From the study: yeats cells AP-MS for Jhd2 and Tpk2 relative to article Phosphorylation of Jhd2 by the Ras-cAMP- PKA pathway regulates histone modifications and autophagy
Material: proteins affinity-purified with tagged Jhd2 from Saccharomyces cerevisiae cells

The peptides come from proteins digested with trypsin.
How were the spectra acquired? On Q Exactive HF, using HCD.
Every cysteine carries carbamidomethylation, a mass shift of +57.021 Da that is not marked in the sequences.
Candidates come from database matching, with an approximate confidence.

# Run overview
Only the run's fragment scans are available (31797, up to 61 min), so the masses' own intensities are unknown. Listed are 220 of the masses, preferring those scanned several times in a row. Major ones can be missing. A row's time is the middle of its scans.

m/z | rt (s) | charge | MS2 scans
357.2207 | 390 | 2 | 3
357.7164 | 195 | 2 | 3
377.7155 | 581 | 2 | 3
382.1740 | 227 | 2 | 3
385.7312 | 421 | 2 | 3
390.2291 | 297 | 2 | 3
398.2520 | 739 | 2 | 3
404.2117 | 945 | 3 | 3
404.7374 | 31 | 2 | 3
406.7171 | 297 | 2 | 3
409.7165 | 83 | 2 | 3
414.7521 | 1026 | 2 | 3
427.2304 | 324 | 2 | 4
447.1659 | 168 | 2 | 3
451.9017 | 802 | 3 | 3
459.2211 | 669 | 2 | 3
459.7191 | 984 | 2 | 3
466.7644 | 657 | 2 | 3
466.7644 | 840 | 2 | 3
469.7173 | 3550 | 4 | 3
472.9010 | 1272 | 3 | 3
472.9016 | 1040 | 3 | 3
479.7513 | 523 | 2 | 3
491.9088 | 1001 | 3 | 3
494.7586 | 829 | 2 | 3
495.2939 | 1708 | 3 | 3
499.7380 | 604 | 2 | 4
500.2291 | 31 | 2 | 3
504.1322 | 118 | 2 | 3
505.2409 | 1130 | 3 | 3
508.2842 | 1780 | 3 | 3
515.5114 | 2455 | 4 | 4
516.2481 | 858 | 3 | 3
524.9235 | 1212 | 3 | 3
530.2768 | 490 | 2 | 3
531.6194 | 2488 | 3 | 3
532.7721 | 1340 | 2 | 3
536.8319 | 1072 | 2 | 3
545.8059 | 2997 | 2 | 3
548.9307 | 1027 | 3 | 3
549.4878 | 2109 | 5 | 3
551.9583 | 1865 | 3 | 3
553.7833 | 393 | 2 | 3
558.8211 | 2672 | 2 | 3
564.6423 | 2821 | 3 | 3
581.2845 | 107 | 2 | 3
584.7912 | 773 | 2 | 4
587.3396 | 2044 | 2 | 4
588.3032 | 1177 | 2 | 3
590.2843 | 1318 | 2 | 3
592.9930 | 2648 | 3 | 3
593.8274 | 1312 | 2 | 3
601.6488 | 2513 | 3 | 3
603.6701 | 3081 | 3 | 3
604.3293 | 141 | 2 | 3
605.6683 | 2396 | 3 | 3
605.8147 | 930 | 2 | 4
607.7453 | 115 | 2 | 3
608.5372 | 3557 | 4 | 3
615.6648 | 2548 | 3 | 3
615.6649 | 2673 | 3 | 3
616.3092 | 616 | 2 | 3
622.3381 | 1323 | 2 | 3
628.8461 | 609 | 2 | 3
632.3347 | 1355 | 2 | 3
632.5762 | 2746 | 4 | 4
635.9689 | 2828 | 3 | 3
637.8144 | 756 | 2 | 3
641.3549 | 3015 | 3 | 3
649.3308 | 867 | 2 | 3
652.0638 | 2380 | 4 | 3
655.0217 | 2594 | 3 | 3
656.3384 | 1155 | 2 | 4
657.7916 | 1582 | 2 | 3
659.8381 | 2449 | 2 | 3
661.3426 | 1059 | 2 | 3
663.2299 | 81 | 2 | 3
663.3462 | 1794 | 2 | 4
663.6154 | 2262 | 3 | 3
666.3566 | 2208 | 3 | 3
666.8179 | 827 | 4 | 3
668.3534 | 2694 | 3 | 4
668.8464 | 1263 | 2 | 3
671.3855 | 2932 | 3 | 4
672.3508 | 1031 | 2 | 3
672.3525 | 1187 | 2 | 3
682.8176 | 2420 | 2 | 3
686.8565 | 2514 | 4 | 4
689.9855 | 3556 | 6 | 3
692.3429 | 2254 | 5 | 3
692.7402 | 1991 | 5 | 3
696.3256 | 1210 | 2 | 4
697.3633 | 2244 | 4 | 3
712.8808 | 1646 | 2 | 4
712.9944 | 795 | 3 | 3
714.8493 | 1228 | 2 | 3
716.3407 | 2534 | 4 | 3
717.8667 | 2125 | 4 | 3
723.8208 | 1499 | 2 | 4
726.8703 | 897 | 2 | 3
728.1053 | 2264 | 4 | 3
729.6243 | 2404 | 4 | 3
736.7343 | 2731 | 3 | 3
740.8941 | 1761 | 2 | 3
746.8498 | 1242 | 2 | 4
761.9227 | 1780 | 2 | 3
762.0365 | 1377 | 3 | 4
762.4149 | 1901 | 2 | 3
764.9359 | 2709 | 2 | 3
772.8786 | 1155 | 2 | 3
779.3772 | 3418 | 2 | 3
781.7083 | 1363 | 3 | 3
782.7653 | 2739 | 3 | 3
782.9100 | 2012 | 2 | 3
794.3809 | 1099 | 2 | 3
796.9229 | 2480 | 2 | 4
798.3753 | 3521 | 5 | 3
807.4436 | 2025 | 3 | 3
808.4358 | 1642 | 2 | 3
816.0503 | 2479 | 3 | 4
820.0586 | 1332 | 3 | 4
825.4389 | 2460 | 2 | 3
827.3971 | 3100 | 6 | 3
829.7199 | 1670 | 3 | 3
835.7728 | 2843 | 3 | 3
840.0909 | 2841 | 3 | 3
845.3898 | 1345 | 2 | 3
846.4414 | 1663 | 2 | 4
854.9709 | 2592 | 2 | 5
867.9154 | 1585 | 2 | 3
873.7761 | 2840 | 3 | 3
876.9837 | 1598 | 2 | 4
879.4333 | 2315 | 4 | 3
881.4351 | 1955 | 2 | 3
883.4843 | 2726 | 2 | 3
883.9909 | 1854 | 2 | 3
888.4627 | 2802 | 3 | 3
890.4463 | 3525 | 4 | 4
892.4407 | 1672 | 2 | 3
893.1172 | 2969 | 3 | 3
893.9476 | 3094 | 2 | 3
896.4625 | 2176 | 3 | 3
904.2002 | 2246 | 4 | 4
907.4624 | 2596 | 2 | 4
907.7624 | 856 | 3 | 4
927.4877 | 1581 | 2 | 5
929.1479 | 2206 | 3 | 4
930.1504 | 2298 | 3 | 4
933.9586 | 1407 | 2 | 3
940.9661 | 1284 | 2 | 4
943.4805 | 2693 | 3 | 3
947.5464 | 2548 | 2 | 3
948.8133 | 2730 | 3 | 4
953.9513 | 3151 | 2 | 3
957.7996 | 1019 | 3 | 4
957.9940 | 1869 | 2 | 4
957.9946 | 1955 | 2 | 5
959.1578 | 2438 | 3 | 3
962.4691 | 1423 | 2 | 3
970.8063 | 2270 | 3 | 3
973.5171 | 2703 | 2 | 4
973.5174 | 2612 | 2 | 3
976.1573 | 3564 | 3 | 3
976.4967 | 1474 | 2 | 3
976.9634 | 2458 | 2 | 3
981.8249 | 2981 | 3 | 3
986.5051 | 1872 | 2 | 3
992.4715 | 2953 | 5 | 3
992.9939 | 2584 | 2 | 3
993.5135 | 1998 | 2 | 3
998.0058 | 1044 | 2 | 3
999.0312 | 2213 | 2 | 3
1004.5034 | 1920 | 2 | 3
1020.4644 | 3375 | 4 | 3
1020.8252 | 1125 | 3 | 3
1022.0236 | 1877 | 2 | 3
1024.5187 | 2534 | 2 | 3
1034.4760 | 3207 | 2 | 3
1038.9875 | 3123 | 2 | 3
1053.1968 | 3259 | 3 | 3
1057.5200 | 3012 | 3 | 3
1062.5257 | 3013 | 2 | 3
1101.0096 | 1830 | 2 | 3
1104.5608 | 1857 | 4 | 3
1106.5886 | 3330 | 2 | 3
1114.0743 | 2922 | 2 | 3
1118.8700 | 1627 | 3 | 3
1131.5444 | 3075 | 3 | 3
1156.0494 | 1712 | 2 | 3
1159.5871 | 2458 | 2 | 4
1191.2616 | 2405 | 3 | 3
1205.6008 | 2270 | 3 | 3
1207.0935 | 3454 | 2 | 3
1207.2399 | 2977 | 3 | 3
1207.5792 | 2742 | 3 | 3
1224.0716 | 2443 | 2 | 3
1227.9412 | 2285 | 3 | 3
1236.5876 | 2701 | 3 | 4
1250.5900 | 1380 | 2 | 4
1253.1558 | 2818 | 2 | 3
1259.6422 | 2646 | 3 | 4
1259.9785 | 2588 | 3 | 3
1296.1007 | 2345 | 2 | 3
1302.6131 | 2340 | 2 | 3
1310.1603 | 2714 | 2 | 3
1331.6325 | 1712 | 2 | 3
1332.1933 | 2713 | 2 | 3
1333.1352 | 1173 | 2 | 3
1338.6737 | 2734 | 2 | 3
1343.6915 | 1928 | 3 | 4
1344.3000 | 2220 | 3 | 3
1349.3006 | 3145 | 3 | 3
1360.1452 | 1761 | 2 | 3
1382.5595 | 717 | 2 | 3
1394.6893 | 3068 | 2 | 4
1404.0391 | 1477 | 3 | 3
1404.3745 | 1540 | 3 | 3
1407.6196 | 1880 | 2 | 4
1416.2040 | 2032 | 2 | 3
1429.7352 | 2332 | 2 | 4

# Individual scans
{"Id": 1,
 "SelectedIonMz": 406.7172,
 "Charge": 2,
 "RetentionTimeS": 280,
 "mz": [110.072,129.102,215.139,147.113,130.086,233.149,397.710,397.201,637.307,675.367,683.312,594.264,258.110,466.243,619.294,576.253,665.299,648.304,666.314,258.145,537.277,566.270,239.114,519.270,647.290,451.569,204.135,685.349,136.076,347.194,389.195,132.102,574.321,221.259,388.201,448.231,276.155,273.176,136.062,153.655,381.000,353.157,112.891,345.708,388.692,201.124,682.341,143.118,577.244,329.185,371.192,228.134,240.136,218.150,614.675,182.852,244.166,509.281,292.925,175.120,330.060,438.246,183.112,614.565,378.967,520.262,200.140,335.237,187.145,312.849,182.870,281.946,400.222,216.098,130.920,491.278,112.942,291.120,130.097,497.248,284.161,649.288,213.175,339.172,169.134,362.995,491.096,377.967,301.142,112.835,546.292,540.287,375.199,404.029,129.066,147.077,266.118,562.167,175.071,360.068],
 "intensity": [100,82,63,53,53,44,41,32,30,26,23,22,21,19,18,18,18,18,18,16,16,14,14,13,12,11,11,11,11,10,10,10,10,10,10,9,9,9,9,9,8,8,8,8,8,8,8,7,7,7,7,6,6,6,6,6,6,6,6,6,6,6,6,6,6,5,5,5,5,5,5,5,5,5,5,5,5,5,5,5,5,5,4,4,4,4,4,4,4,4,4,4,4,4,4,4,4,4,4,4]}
Possible sequences:
- HTNLAEK - 98%
Protein: Acetyl-CoA hydrolase (ACH1, P32316)
Annotated peaks:
y(1): 147.113
y(2): 276.155
y(3): 347.194
y(5): 574.321
y(6): 675.367
b(2): 239.114
b(3): 353.157
b(4): 466.243
b(5): 537.277
b(6): 666.314
y(1)-H2O: 129.102
y(1)-NH3: 130.086
y(2)-H2O: 258.145
y(3)-H2O: 329.185
b(4)-H2O: 448.231
b(5)-H2O: 519.270
b(6)-H2O: 648.304
b(6)-NH3: 649.288
a(4): 438.246
a(5): 509.281
prec-H2O 2+: 397.710
H immonium: 110.072

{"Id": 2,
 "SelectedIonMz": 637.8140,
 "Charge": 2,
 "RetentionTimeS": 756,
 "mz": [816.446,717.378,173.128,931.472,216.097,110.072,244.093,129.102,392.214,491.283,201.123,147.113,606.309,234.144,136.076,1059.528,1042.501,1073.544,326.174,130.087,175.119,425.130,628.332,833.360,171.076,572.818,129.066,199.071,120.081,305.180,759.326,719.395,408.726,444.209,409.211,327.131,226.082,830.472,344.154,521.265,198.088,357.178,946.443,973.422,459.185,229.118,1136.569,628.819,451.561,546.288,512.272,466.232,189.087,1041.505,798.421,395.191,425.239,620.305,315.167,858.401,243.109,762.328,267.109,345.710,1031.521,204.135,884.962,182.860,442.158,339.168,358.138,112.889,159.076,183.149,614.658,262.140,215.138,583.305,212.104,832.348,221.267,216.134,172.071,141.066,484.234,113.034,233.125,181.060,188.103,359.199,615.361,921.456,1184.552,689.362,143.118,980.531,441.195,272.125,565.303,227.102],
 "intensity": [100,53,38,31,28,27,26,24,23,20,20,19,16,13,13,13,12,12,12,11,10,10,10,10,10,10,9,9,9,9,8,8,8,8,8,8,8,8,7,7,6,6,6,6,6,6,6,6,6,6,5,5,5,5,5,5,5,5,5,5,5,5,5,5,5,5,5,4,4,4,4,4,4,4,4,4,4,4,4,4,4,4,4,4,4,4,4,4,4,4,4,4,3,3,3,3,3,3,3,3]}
Possible sequences:
- TNQDPLDVSASK - 99%
Protein: Transposon Ty1-DR6 Gag-Pol polyprotein (TY1B-DR6, P0C2I3) (or a close relative)
Annotated peaks:
y(1): 147.113
y(2): 234.144
y(3): 305.180
y(4): 392.214
y(5): 491.283
y(6): 606.309
y(7): 719.395
y(8): 816.446
y(8) 2+: 408.726
y(9): 931.472
y(10): 1059.528
b(2): 216.097
b(3): 344.154
b(4): 459.185
y(1)-H2O: 129.102
y(1)-NH3: 130.087
y(2)-H2O: 216.134
y(10)-NH3: 1042.501
y(10)-H2O 2+: 521.265
b(2)-H2O: 198.088
b(2)-NH3: 199.071
b(3)-NH3: 327.131
b(4)-NH3: 442.158
a(2): 188.103
internal-SA-H2O: 141.066
internal-SA: 159.076
internal-LD-CO: 201.123
internal-LD: 229.118
internal-NQ: 243.109
internal-QD: 244.093
internal-NQD: 358.138
internal-PLDV: 425.239
internal-DPLD: 441.195
internal-PLDVS: 512.272
internal-PLDVSA: 583.305

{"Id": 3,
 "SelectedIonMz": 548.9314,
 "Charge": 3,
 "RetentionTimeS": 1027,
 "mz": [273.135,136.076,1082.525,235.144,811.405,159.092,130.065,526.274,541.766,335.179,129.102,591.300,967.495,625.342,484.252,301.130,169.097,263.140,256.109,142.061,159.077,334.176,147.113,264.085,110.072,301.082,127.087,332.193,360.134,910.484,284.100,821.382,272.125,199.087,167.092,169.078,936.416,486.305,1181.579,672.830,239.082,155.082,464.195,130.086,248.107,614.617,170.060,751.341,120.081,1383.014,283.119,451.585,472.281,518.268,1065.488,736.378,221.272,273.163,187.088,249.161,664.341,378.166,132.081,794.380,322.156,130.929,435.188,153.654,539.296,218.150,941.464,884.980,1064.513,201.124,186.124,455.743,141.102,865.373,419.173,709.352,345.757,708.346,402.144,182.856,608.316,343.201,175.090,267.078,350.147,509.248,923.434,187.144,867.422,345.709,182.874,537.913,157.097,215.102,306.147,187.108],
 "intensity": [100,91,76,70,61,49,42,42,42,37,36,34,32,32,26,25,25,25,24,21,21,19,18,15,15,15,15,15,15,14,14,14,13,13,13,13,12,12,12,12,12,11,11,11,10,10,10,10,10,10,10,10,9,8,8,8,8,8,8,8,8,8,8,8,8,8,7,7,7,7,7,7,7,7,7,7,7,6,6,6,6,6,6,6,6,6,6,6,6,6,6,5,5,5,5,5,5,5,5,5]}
Possible sequences:
- KTSM[+15.9949]GRLM[+15.9949]FPMDAK - 80%
- KTSM[+15.9949]GRLMFPM[+15.9949]DAK - 5%
Protein: Triacylglycerol lipase 4 (TGL4, P36165)
Annotated peaks under the best match:
y(1): 147.113
y(2): 218.150
y(3) 2+: 167.092
y(6): 708.346
b(3) 2+: 159.092
b(10): 1181.579
b(10) 2+: 591.300
y(1)-H2O: 129.102
y(1)-NH3: 130.086
y(2)-NH3: 201.124
F immonium: 120.081

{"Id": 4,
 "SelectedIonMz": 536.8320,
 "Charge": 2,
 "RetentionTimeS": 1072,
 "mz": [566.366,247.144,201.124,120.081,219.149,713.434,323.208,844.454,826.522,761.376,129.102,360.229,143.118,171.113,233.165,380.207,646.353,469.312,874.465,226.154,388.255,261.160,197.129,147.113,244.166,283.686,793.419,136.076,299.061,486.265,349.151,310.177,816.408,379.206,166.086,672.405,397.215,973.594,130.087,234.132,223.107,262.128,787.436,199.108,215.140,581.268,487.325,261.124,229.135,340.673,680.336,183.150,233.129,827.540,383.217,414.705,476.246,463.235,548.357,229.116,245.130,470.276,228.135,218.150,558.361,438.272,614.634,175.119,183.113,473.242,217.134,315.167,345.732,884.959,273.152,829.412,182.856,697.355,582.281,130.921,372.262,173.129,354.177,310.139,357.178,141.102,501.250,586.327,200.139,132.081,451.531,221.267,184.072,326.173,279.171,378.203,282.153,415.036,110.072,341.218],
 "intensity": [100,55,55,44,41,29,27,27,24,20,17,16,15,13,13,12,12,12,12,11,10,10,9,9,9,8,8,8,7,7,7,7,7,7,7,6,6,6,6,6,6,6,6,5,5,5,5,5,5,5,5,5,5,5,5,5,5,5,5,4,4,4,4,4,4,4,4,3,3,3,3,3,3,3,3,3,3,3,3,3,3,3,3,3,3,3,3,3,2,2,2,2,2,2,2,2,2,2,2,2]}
Possible sequences:
- VFIFPPKPK - 99%
Annotated peaks:
y(1): 147.113
y(2): 244.166
y(3): 372.262
y(4): 469.312
y(5): 566.366
y(5) 2+: 283.686
y(6): 713.434
y(7): 826.522
y(8): 973.594
b(2): 247.144
b(3): 360.229
y(1)-H2O: 129.102
y(1)-NH3: 130.087
y(2)-H2O: 226.154
b(2)-H2O: 229.135
a(2): 219.149
internal-PPK: 323.208
internal-FPPK: 470.276
F immonium: 120.081

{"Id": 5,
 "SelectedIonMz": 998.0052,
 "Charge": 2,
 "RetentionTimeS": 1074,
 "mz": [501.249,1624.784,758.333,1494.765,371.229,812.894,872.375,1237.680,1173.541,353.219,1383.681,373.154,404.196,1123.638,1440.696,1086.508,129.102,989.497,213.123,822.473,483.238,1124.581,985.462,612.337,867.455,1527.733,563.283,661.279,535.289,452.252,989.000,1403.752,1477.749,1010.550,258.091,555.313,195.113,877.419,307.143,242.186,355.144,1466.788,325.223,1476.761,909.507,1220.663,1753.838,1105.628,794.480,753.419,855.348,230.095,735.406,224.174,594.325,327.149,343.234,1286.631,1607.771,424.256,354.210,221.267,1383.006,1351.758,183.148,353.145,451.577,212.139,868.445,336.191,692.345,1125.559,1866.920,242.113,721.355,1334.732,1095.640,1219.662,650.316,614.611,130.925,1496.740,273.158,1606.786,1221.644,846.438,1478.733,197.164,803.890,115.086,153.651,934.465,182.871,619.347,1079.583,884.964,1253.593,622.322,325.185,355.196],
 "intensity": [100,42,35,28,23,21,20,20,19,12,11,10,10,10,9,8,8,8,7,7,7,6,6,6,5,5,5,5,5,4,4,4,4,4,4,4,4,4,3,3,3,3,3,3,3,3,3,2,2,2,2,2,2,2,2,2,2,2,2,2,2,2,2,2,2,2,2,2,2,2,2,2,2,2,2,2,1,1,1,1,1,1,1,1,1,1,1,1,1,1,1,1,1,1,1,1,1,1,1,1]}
Possible sequences:
- KLEPSGPISTINPCPPCK - 99%
Annotated peaks:
y(2): 307.143
y(3): 404.196
y(4): 501.249
y(5): 661.279
y(6): 758.333
y(7): 872.375
y(8): 985.462
y(9): 1086.508
y(10): 1173.541
y(11): 1286.631
y(12): 1383.681
y(12) 2+: 692.345
y(13): 1440.696
y(14): 1527.733
y(15): 1624.784
y(15) 2+: 812.894
y(16): 1753.838
y(16) 2+: 877.419
y(17): 1866.920
b(2): 242.186
b(3): 371.229
b(5): 555.313
b(6): 612.337
b(8): 822.473
b(9): 909.507
b(10): 1010.550
b(11): 1123.638
b(12): 1237.680
b(12) 2+: 619.347
b(13): 1334.732
b(14): 1494.765
y(1)-H2O: 129.102
y(4)-H2O: 483.238
y(7)-NH3: 855.348
y(15)-H2O: 1606.786
y(15)-NH3: 1607.771
y(15)-H2O 2+: 803.890
b(2)-H2O: 224.174
b(3)-H2O: 353.219
b(6)-H2O: 594.325
b(11)-H2O: 1105.628
b(12)-H2O: 1219.662
b(12)-NH3: 1220.663
b(14)-H2O: 1476.761
b(14)-NH3: 1477.749
a(3): 343.234
a(8): 794.480
a(11): 1095.640
prec-H2O 2+: 989.000
prec-NH3 2+: 989.497
internal-PP: 195.113
internal-PC-CO: 230.095
internal-PSG: 242.113
internal-PC: 258.091
internal-INP: 325.185
internal-PCP: 355.144
internal-SGPI: 355.196
internal-PSGPI: 452.252

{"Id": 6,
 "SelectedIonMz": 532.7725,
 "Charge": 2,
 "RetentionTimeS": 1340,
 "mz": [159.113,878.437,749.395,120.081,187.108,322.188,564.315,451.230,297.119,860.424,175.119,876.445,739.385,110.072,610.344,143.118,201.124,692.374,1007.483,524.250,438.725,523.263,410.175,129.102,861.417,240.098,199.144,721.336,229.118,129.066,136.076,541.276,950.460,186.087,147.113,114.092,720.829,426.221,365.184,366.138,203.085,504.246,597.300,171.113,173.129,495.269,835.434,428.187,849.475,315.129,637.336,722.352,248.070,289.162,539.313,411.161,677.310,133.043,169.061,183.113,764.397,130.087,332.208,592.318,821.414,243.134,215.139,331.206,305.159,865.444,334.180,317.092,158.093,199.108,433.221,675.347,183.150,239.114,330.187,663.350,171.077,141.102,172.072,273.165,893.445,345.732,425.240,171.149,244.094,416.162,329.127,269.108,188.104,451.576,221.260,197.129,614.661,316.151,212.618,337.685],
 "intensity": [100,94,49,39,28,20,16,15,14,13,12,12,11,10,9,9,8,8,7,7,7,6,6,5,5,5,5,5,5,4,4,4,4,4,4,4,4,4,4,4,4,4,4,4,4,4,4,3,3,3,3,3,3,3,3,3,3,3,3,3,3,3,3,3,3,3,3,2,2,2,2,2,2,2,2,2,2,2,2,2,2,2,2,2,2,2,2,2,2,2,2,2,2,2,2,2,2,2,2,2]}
Possible sequences:
- SVEGQLEFR - 99%
Protein: ATP-dependent molecular chaperone HSC82 (HSC82, P15108) (or a close relative)
Annotated peaks:
y(1): 175.119
y(2): 322.188
y(3): 451.230
y(4): 564.315
y(5): 692.374
y(6): 749.395
y(7): 878.437
b(2): 187.108
b(3): 316.151
y(1)-NH3: 158.093
y(2)-NH3: 305.159
y(3)-H2O: 433.221
y(5)-NH3: 675.347
y(5)-H2O 2+: 337.685
y(7)-H2O: 860.424
y(7)-NH3: 861.417
a(2): 159.113
internal-GQ: 186.087
internal-VE-CO: 201.124
internal-LE-CO: 215.139
internal-VE: 229.118
internal-LE: 243.134
internal-EGQ-H2O: 297.119
internal-EGQ: 315.129
F immonium: 120.081

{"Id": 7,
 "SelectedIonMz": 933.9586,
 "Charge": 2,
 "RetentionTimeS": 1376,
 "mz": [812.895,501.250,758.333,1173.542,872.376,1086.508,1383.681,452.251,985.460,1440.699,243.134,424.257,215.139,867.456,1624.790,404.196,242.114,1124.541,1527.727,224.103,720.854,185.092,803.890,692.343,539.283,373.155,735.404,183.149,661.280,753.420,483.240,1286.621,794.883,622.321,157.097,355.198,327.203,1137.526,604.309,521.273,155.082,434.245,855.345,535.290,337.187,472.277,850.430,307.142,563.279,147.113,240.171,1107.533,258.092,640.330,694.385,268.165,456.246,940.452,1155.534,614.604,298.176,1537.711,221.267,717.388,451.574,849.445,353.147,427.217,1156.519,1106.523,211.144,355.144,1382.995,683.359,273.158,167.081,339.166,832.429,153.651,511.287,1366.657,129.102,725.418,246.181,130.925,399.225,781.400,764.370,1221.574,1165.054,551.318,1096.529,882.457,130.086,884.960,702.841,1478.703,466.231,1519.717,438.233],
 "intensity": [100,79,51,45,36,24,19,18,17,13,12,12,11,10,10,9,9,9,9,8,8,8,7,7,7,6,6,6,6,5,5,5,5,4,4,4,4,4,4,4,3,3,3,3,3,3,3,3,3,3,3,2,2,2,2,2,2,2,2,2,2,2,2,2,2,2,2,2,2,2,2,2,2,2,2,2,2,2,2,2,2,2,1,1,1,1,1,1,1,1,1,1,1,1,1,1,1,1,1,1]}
Against scan 5, this peptide measures about 128.09 Da lighter. Recurring here: scan 5's y(10), y(11), y(12), y(12) 2+, y(13), y(14), y(15) and y(15) 2+. Moved by the same mass: scan 5's b(3) to 243.134 (b(2) here), b(5) to 427.217 (b(4) here), b(8) to 694.385 (b(7) here), b(10) to 882.457 (b(9) here), b(14) to 1366.657 (b(13) here).
Possible sequences:
- LEPSGPISTINPCPPCK - 99%
Annotated peaks:
y(1): 147.113
y(2): 307.142
y(3): 404.196
y(4): 501.250
y(5): 661.280
y(6): 758.333
y(7): 872.376
y(8): 985.460
y(9): 1086.508
y(10): 1173.542
y(11): 1286.621
y(12): 1383.681
y(12) 2+: 692.343
y(13): 1440.699
y(13) 2+: 720.854
y(14): 1527.727
y(14) 2+: 764.370
y(15): 1624.790
y(15) 2+: 812.895
b(2): 243.134
b(4): 427.217
b(7): 694.385
b(9): 882.457
b(13): 1366.657
y(1)-H2O: 129.102
y(1)-NH3: 130.086
y(4)-H2O: 483.240
y(7)-NH3: 855.345
y(10)-H2O: 1155.534
y(10)-NH3: 1156.519
y(15)-H2O 2+: 803.890
b(5)-H2O: 466.231
b(6)-H2O: 563.279
a(2): 215.139
a(4): 399.225
internal-GP: 155.082
internal-PS-CO: 157.097
internal-PS-H2O: 167.081
internal-PI-CO: 183.149
internal-PS: 185.092
internal-PI: 211.144
internal-PSG-H2O: 224.103
internal-PSG: 242.114
internal-PC: 258.092
internal-GPI: 268.165
internal-PIS: 298.176
internal-PSGP: 339.166
internal-PCP: 355.144
internal-SGPI: 355.198
internal-PSGPI: 452.251
internal-PSGPIS: 539.283

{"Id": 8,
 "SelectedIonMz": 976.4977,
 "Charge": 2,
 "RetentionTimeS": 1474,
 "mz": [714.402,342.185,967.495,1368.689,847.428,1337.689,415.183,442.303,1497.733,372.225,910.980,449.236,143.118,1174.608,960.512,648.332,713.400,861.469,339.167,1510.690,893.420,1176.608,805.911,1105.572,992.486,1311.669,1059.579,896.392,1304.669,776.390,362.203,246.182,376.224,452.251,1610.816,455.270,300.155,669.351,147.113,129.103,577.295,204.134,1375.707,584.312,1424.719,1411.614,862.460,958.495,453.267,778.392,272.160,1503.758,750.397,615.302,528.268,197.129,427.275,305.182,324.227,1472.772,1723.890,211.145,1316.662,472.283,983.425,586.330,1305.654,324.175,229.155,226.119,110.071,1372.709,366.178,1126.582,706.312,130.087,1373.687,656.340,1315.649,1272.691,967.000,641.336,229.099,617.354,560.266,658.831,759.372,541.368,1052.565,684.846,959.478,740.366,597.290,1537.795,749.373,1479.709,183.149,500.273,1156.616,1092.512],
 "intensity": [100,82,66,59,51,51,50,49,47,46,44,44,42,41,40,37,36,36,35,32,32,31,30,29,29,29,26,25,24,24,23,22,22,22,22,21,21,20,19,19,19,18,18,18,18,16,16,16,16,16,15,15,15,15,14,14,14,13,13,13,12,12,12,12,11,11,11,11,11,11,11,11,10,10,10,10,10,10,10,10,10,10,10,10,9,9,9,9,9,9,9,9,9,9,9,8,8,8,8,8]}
Possible sequences:
- MPIIEGHDVLAQAQSGTGK - 99%
Protein: ATP-dependent RNA helicase eIF4A (TIF1, P10081)
Annotated peaks:
y(1): 147.113
y(2): 204.134
y(3): 305.182
y(4): 362.203
y(5): 449.236
y(6): 577.295
y(7): 648.332
y(8): 776.390
y(9): 847.428
y(10): 960.512
y(11): 1059.579
y(12): 1174.608
y(13): 1311.669
y(13) 2+: 656.340
y(14): 1368.689
y(14) 2+: 684.846
y(15): 1497.733
y(15) 2+: 749.373
y(16): 1610.816
y(16) 2+: 805.911
y(17): 1723.890
y(17) 2+: 862.460
y(18) 2+: 910.980
b(2): 229.099
b(3): 342.185
b(4): 455.270
b(5): 584.312
b(6): 641.336
b(7): 778.392
b(8): 893.420
b(9): 992.486
b(10): 1105.572
b(11): 1176.608
b(12): 1304.669
b(13): 1375.707
b(14): 1503.758
y(1)-H2O: 129.103
y(1)-NH3: 130.087
y(6)-NH3: 560.266
y(15)-H2O: 1479.709
y(15)-H2O 2+: 740.366
b(3)-H2O: 324.175
a(4): 427.275
a(7): 750.397
prec-H2O 2+: 967.495
internal-PI-CO: 183.149
internal-PI: 211.145
internal-IEG: 300.155
internal-PII: 324.227
H immonium: 110.071

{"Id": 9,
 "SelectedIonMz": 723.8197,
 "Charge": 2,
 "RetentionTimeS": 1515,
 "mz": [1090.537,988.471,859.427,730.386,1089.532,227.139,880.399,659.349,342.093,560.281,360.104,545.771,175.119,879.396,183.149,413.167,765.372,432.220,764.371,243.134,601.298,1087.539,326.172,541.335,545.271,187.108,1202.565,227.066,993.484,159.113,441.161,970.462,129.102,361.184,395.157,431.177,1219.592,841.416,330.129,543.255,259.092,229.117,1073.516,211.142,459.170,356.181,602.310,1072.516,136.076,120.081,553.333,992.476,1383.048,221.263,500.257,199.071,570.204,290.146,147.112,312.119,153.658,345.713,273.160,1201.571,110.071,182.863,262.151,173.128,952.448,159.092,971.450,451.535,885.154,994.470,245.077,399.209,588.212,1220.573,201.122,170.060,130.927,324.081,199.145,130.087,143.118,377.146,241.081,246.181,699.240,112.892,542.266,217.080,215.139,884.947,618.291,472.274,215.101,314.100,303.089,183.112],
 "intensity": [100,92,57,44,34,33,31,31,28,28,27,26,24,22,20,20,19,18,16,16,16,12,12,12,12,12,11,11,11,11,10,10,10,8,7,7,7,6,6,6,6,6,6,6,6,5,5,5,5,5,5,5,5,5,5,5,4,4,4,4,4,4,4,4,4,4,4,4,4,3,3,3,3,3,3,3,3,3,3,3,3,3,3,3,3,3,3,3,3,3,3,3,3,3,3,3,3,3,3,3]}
Possible sequences:
- EDDVEEAVQAADR - 99%
Protein: Potassium-activated aldehyde dehydrogenase, mitochondrial (ALD4, P46367)
Annotated peaks:
y(1): 175.119
y(2): 290.146
y(3): 361.184
y(4): 432.220
y(5): 560.281
y(6): 659.349
y(7): 730.386
y(8): 859.427
y(9): 988.471
y(10): 1087.539
y(11): 1202.565
b(2): 245.077
b(3): 360.104
b(4): 459.170
b(5): 588.212
y(5)-H2O: 542.266
y(5)-NH3: 543.255
y(8)-H2O: 841.416
y(9)-H2O: 970.462
y(9)-NH3: 971.450
b(2)-H2O: 227.066
b(3)-H2O: 342.093
b(4)-H2O: 441.161
b(5)-H2O: 570.204
b(6)-H2O: 699.240
a(2): 217.080
a(4): 431.177
internal-DV-CO: 187.108
internal-VE-CO: 201.122
internal-DV: 215.101
internal-VE: 229.117
internal-EE-H2O: 241.081
internal-EE: 259.092
internal-DDV: 330.129

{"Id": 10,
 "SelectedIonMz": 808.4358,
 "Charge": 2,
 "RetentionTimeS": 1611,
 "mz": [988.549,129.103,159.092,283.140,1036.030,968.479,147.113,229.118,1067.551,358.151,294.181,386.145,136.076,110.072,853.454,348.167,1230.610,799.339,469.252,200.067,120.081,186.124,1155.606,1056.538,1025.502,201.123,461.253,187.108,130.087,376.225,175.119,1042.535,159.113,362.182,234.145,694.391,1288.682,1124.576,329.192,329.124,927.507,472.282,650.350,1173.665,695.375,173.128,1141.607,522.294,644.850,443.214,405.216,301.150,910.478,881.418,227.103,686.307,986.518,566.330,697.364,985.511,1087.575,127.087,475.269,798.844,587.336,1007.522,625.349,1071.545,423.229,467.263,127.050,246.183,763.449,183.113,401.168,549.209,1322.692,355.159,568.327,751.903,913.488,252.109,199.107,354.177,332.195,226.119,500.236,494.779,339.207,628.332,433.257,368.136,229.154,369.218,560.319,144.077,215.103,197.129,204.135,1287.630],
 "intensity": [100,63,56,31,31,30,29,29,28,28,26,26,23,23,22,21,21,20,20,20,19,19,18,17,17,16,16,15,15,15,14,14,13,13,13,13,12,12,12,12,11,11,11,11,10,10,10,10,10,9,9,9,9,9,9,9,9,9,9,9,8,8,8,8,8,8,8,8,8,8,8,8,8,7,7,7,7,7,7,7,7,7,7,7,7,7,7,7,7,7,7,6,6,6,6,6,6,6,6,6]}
Possible sequences:
- IDVDGKPQIQVEFK - 99%
Protein: Heat shock protein SSA2 (SSA2, P10592) (or a close relative)
Annotated peaks:
y(1): 147.113
y(2): 294.181
y(3): 423.229
y(4): 522.294
y(5): 650.350
y(8): 988.549
y(8) 2+: 494.779
y(10): 1173.665
y(10) 2+: 587.336
y(11): 1288.682
y(11) 2+: 644.850
y(12) 2+: 694.391
y(13) 2+: 751.903
b(2): 229.118
b(4): 443.214
b(5): 500.236
b(6): 628.332
b(8): 853.454
b(12): 1322.692
y(1)-H2O: 129.103
y(1)-NH3: 130.087
y(3)-H2O: 405.216
a(2): 201.123
internal-DGK: 301.150
internal-PQIQ: 467.263
internal-PQIQV: 566.330
internal-PQIQVE: 695.375
F immonium: 120.081

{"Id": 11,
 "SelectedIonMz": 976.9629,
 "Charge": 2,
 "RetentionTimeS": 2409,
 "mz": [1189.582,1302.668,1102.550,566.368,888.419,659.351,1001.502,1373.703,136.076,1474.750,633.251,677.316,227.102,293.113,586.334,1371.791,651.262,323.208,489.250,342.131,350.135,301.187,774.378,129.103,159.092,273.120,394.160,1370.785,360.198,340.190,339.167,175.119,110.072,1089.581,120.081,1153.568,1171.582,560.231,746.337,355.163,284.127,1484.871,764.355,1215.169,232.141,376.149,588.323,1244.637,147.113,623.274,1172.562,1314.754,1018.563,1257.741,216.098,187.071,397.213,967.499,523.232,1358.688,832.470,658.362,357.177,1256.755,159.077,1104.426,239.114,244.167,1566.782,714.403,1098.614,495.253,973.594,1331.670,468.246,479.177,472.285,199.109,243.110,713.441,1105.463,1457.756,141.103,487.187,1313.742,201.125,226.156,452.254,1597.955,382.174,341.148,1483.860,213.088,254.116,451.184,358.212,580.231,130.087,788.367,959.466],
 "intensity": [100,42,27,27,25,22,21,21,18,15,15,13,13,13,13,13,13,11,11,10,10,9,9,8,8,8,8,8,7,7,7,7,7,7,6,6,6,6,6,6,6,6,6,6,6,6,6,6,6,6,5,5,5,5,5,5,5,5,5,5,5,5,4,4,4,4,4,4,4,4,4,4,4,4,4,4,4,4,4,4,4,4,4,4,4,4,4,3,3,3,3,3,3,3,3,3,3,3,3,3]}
Possible sequences:
- GEYETAISTLNDAVEQGR - 99%
Protein: Heat shock protein STI1 (STI1, P15705)
Annotated peaks:
y(1): 175.119
y(2): 232.141
y(3): 360.198
y(6): 659.351
y(7): 774.378
y(8): 888.419
y(9): 1001.502
y(10): 1102.550
y(11): 1189.582
y(12): 1302.668
y(13): 1373.703
y(14): 1474.750
b(2): 187.071
b(3): 350.135
b(4): 479.177
b(5): 580.231
b(6): 651.262
y(11)-H2O: 1171.582
y(11)-NH3: 1172.562
b(6)-H2O: 633.251
b(7)-H2O: 746.337
a(2): 159.077
a(4): 451.184
internal-IS: 201.125
internal-EY: 293.113
internal-VEQ-H2O: 339.167
internal-VEQ: 357.177
internal-YET-H2O: 376.149
internal-YET: 394.160
Y immonium: 136.076

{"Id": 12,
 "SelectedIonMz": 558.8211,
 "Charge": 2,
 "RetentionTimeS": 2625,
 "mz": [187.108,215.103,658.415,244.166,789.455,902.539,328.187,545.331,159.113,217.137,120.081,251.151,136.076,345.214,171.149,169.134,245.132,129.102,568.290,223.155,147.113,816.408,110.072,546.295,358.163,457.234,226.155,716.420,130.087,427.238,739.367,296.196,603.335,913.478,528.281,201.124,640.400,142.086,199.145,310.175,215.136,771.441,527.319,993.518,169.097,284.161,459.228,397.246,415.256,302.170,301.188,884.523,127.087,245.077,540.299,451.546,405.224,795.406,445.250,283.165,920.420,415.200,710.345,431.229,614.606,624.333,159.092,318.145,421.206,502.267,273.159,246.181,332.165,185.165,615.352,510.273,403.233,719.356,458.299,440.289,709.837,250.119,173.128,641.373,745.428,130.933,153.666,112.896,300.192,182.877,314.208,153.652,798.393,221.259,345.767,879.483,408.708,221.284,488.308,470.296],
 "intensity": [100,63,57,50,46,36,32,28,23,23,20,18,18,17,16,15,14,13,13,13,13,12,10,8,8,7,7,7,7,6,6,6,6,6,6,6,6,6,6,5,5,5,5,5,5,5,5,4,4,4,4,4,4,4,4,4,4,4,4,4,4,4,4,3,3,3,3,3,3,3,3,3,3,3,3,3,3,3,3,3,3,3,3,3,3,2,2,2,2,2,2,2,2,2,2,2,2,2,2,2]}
Possible sequences:
- DVLMISLTPK - 99%
Annotated peaks:
y(1): 147.113
y(2): 244.166
y(3): 345.214
y(4): 458.299
y(5): 545.331
y(6): 658.415
y(7): 789.455
y(8): 902.539
b(2): 215.103
b(3): 328.187
b(4): 459.228
y(1)-H2O: 129.102
y(1)-NH3: 130.087
y(2)-H2O: 226.155
y(4)-H2O: 440.289
y(5)-H2O: 527.319
y(6)-H2O: 640.400
y(7)-H2O: 771.441
y(8)-H2O: 884.523
b(3)-H2O: 310.175
a(2): 187.108
a(3): 300.192
internal-IS-CO: 173.128
internal-IS: 201.124
internal-LM-CO: 217.137
internal-LM: 245.132
internal-SLT-H2O: 284.161
internal-ISL-H2O: 296.196
internal-SLT: 302.170
internal-ISL: 314.208
internal-MIS: 332.165
internal-ISLT: 415.256
internal-LMIS: 445.250

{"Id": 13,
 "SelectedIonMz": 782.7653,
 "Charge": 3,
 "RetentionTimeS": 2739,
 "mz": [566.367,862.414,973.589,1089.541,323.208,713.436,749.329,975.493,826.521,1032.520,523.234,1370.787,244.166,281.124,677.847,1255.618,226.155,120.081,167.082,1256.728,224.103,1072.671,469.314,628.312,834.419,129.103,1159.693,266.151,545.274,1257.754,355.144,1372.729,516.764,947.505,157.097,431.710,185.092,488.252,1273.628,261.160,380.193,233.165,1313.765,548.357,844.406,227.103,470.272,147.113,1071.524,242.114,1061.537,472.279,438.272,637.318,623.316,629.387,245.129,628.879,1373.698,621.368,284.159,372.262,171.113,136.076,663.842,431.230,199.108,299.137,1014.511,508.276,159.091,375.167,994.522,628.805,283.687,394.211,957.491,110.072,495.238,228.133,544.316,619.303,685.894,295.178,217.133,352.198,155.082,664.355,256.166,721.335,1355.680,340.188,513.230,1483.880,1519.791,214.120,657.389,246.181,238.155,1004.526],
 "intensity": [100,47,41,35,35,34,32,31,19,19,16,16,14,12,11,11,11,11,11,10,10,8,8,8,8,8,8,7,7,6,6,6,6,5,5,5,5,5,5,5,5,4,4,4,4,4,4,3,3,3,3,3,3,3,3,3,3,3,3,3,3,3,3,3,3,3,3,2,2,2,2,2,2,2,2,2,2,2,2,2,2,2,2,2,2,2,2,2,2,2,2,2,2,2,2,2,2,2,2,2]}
Possible sequences:
- LNIKPLTTRLFAGMSPEMAKK - 85%
Protein: Dolichol-phosphate mannosyltransferase (DPM1, P14020)
Annotated peaks:
y(1): 147.113
y(6) 2+: 352.198
b(2): 228.133
b(4): 469.314
b(5): 566.367
b(5) 2+: 283.687
b(13) 2+: 713.436
y(1)-H2O: 129.103
b(3)-H2O: 323.208
b(4)-H2O 2+: 226.155
b(5)-H2O: 548.357
F immonium: 120.081

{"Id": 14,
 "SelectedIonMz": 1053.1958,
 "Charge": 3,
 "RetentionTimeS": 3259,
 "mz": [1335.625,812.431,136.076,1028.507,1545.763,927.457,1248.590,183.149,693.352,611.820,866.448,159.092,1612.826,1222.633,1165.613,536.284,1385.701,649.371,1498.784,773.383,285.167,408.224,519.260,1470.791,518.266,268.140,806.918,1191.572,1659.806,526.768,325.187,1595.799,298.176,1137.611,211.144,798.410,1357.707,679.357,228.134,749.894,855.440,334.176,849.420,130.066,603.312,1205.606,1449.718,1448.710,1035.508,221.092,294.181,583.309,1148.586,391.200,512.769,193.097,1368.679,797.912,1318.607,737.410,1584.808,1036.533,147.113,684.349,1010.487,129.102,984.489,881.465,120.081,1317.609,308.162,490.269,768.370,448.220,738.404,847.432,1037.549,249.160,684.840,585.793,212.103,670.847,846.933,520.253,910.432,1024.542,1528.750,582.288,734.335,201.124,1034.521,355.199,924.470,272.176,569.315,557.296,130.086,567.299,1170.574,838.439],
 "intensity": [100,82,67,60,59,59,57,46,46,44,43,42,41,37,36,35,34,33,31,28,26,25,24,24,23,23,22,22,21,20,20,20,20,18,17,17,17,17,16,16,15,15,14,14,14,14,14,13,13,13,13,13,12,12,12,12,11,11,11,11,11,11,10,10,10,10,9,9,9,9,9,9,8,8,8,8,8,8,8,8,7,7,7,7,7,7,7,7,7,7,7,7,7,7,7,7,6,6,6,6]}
Possible sequences:
- QRPGQGLEWIGYINPGNGYTKYNEKFK - 99%
Annotated peaks:
y(1): 147.113
y(2): 294.181
y(12): 1448.710
y(13): 1545.763
y(13) 2+: 773.383
y(14): 1659.806
b(2): 285.167
b(5): 567.299
b(7): 737.410
b(8): 866.448
b(9) 2+: 526.768
b(10): 1165.613
b(10) 2+: 583.309
b(11): 1222.633
b(11) 2+: 611.820
b(12): 1385.701
b(12) 2+: 693.352
b(13): 1498.784
b(13) 2+: 749.894
b(14): 1612.826
b(14) 2+: 806.918
b(15) 2+: 855.440
y(1)-H2O: 129.102
y(1)-NH3: 130.086
y(13)-NH3: 1528.750
b(2)-NH3: 268.140
b(8)-NH3: 849.420
b(9)-H2O: 1034.521
b(9)-NH3: 1035.508
b(10)-NH3: 1148.586
b(11)-NH3: 1205.606
b(11)-NH3 2+: 603.312
b(12)-H2O 2+: 684.349
b(12)-NH3 2+: 684.840
b(14)-NH3: 1595.799
b(14)-H2O 2+: 797.912
b(14)-NH3 2+: 798.410
b(15)-NH3 2+: 846.933
a(10): 1137.611
a(12): 1357.707
a(13): 1470.791
internal-GY-CO: 193.097
internal-NP: 212.103
internal-GY: 221.092
internal-IN: 228.134
internal-INP: 325.187
internal-IGY: 334.176
internal-YIN: 391.200
internal-GYIN: 448.220
internal-NEKF: 519.260
internal-WIGY: 520.253
internal-PGQGLE: 582.288
F immonium: 120.081
Y immonium: 136.076
W immonium: 159.092
b(15)-NH3 2+ isotope: 847.432
y(12) isotope: 1449.718

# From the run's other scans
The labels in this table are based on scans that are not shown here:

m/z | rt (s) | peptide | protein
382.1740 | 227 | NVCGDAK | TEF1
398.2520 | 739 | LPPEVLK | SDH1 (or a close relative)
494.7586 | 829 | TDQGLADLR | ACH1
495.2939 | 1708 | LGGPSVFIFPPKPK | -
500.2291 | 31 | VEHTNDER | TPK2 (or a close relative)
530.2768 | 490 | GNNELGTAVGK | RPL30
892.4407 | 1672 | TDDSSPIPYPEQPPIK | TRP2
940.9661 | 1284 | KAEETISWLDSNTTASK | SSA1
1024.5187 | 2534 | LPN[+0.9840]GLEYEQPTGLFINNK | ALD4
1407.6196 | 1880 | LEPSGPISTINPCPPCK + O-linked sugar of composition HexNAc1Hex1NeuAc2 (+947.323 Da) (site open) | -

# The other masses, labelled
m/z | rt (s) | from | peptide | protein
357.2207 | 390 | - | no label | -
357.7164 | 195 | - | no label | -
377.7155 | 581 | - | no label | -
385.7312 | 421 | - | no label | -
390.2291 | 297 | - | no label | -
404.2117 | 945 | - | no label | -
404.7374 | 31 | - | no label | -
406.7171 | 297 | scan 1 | HTNLAEK | ACH1
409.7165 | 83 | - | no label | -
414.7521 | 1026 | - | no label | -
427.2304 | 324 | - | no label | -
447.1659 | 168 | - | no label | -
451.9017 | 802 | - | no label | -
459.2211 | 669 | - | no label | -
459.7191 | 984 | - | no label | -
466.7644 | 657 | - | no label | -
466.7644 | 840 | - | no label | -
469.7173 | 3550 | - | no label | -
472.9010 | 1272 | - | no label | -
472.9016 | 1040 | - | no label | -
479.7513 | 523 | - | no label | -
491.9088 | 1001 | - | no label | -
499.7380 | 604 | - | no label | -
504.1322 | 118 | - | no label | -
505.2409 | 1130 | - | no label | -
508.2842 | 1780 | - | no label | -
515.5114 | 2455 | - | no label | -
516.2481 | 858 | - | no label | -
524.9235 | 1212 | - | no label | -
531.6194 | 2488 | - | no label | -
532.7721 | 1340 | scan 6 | SVEGQLEFR | HSC82 (or a close relative)
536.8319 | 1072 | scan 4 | VFIFPPKPK | -
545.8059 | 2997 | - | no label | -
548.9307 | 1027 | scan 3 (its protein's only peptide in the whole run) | KTSM[+15.9949]GRLM[+15.9949]FPMDAK (site uncertain) | TGL4 (rests on one peptide)
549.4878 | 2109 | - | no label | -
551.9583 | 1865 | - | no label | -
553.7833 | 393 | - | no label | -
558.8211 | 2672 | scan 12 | DVLMISLTPK | -
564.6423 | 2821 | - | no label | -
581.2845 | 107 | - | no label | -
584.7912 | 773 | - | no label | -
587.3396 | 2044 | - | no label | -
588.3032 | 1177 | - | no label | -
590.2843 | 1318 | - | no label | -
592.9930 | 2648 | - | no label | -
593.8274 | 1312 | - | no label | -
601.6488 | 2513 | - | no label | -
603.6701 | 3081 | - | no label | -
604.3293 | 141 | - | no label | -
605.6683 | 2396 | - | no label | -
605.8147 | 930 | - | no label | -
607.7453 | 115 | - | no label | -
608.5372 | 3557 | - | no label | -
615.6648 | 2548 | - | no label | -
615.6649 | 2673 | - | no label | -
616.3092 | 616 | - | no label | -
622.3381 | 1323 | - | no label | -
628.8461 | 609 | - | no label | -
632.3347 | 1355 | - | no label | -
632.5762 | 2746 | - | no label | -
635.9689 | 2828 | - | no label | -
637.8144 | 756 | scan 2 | TNQDPLDVSASK | TY1B-DR6 (or a close relative)
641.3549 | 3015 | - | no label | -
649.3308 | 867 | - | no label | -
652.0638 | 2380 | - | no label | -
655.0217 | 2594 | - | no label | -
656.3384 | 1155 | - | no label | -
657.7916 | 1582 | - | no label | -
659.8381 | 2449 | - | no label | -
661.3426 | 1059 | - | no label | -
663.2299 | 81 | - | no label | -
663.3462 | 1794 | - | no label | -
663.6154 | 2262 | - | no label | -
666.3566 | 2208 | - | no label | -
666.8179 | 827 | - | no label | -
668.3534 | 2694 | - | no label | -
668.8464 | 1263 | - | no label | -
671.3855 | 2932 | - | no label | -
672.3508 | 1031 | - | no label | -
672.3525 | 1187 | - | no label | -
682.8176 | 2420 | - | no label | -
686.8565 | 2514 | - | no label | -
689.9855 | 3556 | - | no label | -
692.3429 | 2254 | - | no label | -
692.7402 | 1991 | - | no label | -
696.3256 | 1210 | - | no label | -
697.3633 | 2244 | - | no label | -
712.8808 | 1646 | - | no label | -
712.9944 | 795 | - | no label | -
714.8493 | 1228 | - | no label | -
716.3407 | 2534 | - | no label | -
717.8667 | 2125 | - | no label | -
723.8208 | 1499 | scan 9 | EDDVEEAVQAADR | ALD4
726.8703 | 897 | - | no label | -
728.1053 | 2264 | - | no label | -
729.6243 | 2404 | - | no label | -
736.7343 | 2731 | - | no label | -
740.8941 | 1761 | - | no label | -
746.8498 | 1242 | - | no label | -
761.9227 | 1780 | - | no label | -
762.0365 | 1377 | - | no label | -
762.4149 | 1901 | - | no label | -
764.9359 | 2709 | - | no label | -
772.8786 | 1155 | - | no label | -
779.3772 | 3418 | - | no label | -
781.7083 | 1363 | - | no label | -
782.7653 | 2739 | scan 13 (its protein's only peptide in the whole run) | LNIKPLTTRLFAGMSPEMAKK | DPM1 (rests on one peptide)
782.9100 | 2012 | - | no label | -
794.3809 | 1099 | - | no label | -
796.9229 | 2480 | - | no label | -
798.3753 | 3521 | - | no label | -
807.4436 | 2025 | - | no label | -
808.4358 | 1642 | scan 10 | IDVDGKPQIQVEFK | SSA2 (or a close relative)
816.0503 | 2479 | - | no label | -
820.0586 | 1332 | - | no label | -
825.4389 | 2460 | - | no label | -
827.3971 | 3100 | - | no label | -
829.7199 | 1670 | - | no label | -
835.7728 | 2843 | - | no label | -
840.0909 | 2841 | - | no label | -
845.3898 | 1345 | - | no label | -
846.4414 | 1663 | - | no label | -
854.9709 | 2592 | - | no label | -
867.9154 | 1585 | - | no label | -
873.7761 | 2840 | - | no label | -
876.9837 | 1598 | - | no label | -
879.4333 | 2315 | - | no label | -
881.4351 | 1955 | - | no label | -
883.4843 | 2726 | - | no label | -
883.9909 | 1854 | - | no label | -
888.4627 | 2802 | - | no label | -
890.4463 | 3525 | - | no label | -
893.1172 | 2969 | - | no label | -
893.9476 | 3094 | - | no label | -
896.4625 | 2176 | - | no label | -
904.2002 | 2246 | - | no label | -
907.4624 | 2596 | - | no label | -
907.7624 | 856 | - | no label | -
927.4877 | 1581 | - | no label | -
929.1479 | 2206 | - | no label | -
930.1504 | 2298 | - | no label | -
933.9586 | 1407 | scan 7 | LEPSGPISTINPCPPCK | -
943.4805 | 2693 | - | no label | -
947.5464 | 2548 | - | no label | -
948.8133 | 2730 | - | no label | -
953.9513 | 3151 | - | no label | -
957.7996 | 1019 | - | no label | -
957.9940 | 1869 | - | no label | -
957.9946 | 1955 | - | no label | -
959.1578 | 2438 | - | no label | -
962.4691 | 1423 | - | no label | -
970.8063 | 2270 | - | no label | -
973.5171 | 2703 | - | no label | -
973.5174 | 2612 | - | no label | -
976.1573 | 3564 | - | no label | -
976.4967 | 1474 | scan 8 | MPIIEGHDVLAQAQSGTGK | TIF1
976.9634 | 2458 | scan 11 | GEYETAISTLNDAVEQGR | STI1
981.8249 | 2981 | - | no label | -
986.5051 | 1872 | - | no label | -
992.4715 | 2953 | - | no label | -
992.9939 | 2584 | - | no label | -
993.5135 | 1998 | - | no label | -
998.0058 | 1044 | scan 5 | KLEPSGPISTINPCPPCK | -
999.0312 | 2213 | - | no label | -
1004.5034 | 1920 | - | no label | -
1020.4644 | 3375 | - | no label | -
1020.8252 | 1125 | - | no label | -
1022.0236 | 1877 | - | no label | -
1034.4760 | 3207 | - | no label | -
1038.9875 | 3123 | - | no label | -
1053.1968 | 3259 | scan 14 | QRPGQGLEWIGYINPGNGYTKYNEKFK | -
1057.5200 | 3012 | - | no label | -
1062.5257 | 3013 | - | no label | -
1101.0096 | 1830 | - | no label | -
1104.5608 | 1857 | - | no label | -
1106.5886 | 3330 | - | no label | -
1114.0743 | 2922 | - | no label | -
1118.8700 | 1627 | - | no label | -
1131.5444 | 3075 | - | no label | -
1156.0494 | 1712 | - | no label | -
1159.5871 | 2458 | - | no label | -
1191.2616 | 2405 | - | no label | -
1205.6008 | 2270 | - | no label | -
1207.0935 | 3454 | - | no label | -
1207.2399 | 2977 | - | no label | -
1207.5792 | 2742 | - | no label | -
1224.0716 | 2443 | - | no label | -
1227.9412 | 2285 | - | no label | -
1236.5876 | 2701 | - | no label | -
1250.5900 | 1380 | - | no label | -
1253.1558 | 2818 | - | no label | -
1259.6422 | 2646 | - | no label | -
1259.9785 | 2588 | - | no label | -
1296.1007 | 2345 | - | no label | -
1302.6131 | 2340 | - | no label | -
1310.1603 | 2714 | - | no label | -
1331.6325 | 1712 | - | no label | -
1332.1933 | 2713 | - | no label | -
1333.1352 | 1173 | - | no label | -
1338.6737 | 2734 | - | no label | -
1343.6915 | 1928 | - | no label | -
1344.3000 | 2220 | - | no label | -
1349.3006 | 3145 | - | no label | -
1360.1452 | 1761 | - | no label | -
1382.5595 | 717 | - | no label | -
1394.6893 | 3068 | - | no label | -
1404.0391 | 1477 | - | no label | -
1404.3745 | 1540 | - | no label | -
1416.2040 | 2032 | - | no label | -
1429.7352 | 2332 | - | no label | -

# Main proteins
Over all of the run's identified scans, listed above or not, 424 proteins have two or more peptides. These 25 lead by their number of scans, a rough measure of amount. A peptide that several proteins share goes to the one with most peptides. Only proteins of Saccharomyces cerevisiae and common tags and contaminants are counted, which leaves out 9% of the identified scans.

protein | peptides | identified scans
Elongation factor 1-alpha (TEF1, P02994) | 41 | 113
ATP-dependent molecular chaperone HSC82 (HSC82, P15108) | 62 | 94
Glyceraldehyde-3-phosphate dehydrogenase 3 (TDH3, P00359) | 33 | 92
Heat shock protein SSA2 (SSA2, P10592) | 35 | 64
Elongation factor 2 (EFT1, P32324) | 32 | 57
V-type proton ATPase catalytic subunit A (VMA1, P17255) | 43 | 56
Phosphoglycerate kinase (PGK1, P00560) | 30 | 51
Multifunctional protein URA2 (URA2, P07259) | 46 | 50
Heat shock protein 104 (HSP104, P31539) | 42 | 49
cAMP-dependent protein kinase regulatory subunit (BCY1, P07278) | 27 | 47
Ribosome-associated molecular chaperone SSB2 (SSB2, P40150) | 35 | 46
Peroxiredoxin TSA1 (TSA1, P34760) | 19 | 43
Phosphoenolpyruvate carboxykinase (ATP) (PCK1, P10963) | 28 | 41
Mitochondrial protein import protein MAS5 (YDJ1, P25491) | 28 | 40
Heat shock protein 60, mitochondrial (HSP60, P19882) | 25 | 40
Elongation factor 3A (YEF3, P16521) | 31 | 39
V-type proton ATPase subunit B (VMA2, P16140) | 27 | 39
Acetyl-CoA hydrolase (ACH1, P32316) | 25 | 36
Potassium-activated aldehyde dehydrogenase, mitochondrial (ALD4, P46367) | 20 | 35
cAMP-dependent protein kinase type 2 (TPK2, P06245) | 18 | 34
Pyruvate kinase 1 (CDC19, P00549) | 26 | 33
ATP synthase subunit beta, mitochondrial (ATP2, P00830) | 26 | 33
Heat shock protein homolog SSE1 (SSE1, P32589) | 19 | 33
Citrate synthase, mitochondrial (CIT1, P00890) | 23 | 31
Actin (ACT1, P60010) | 20 | 31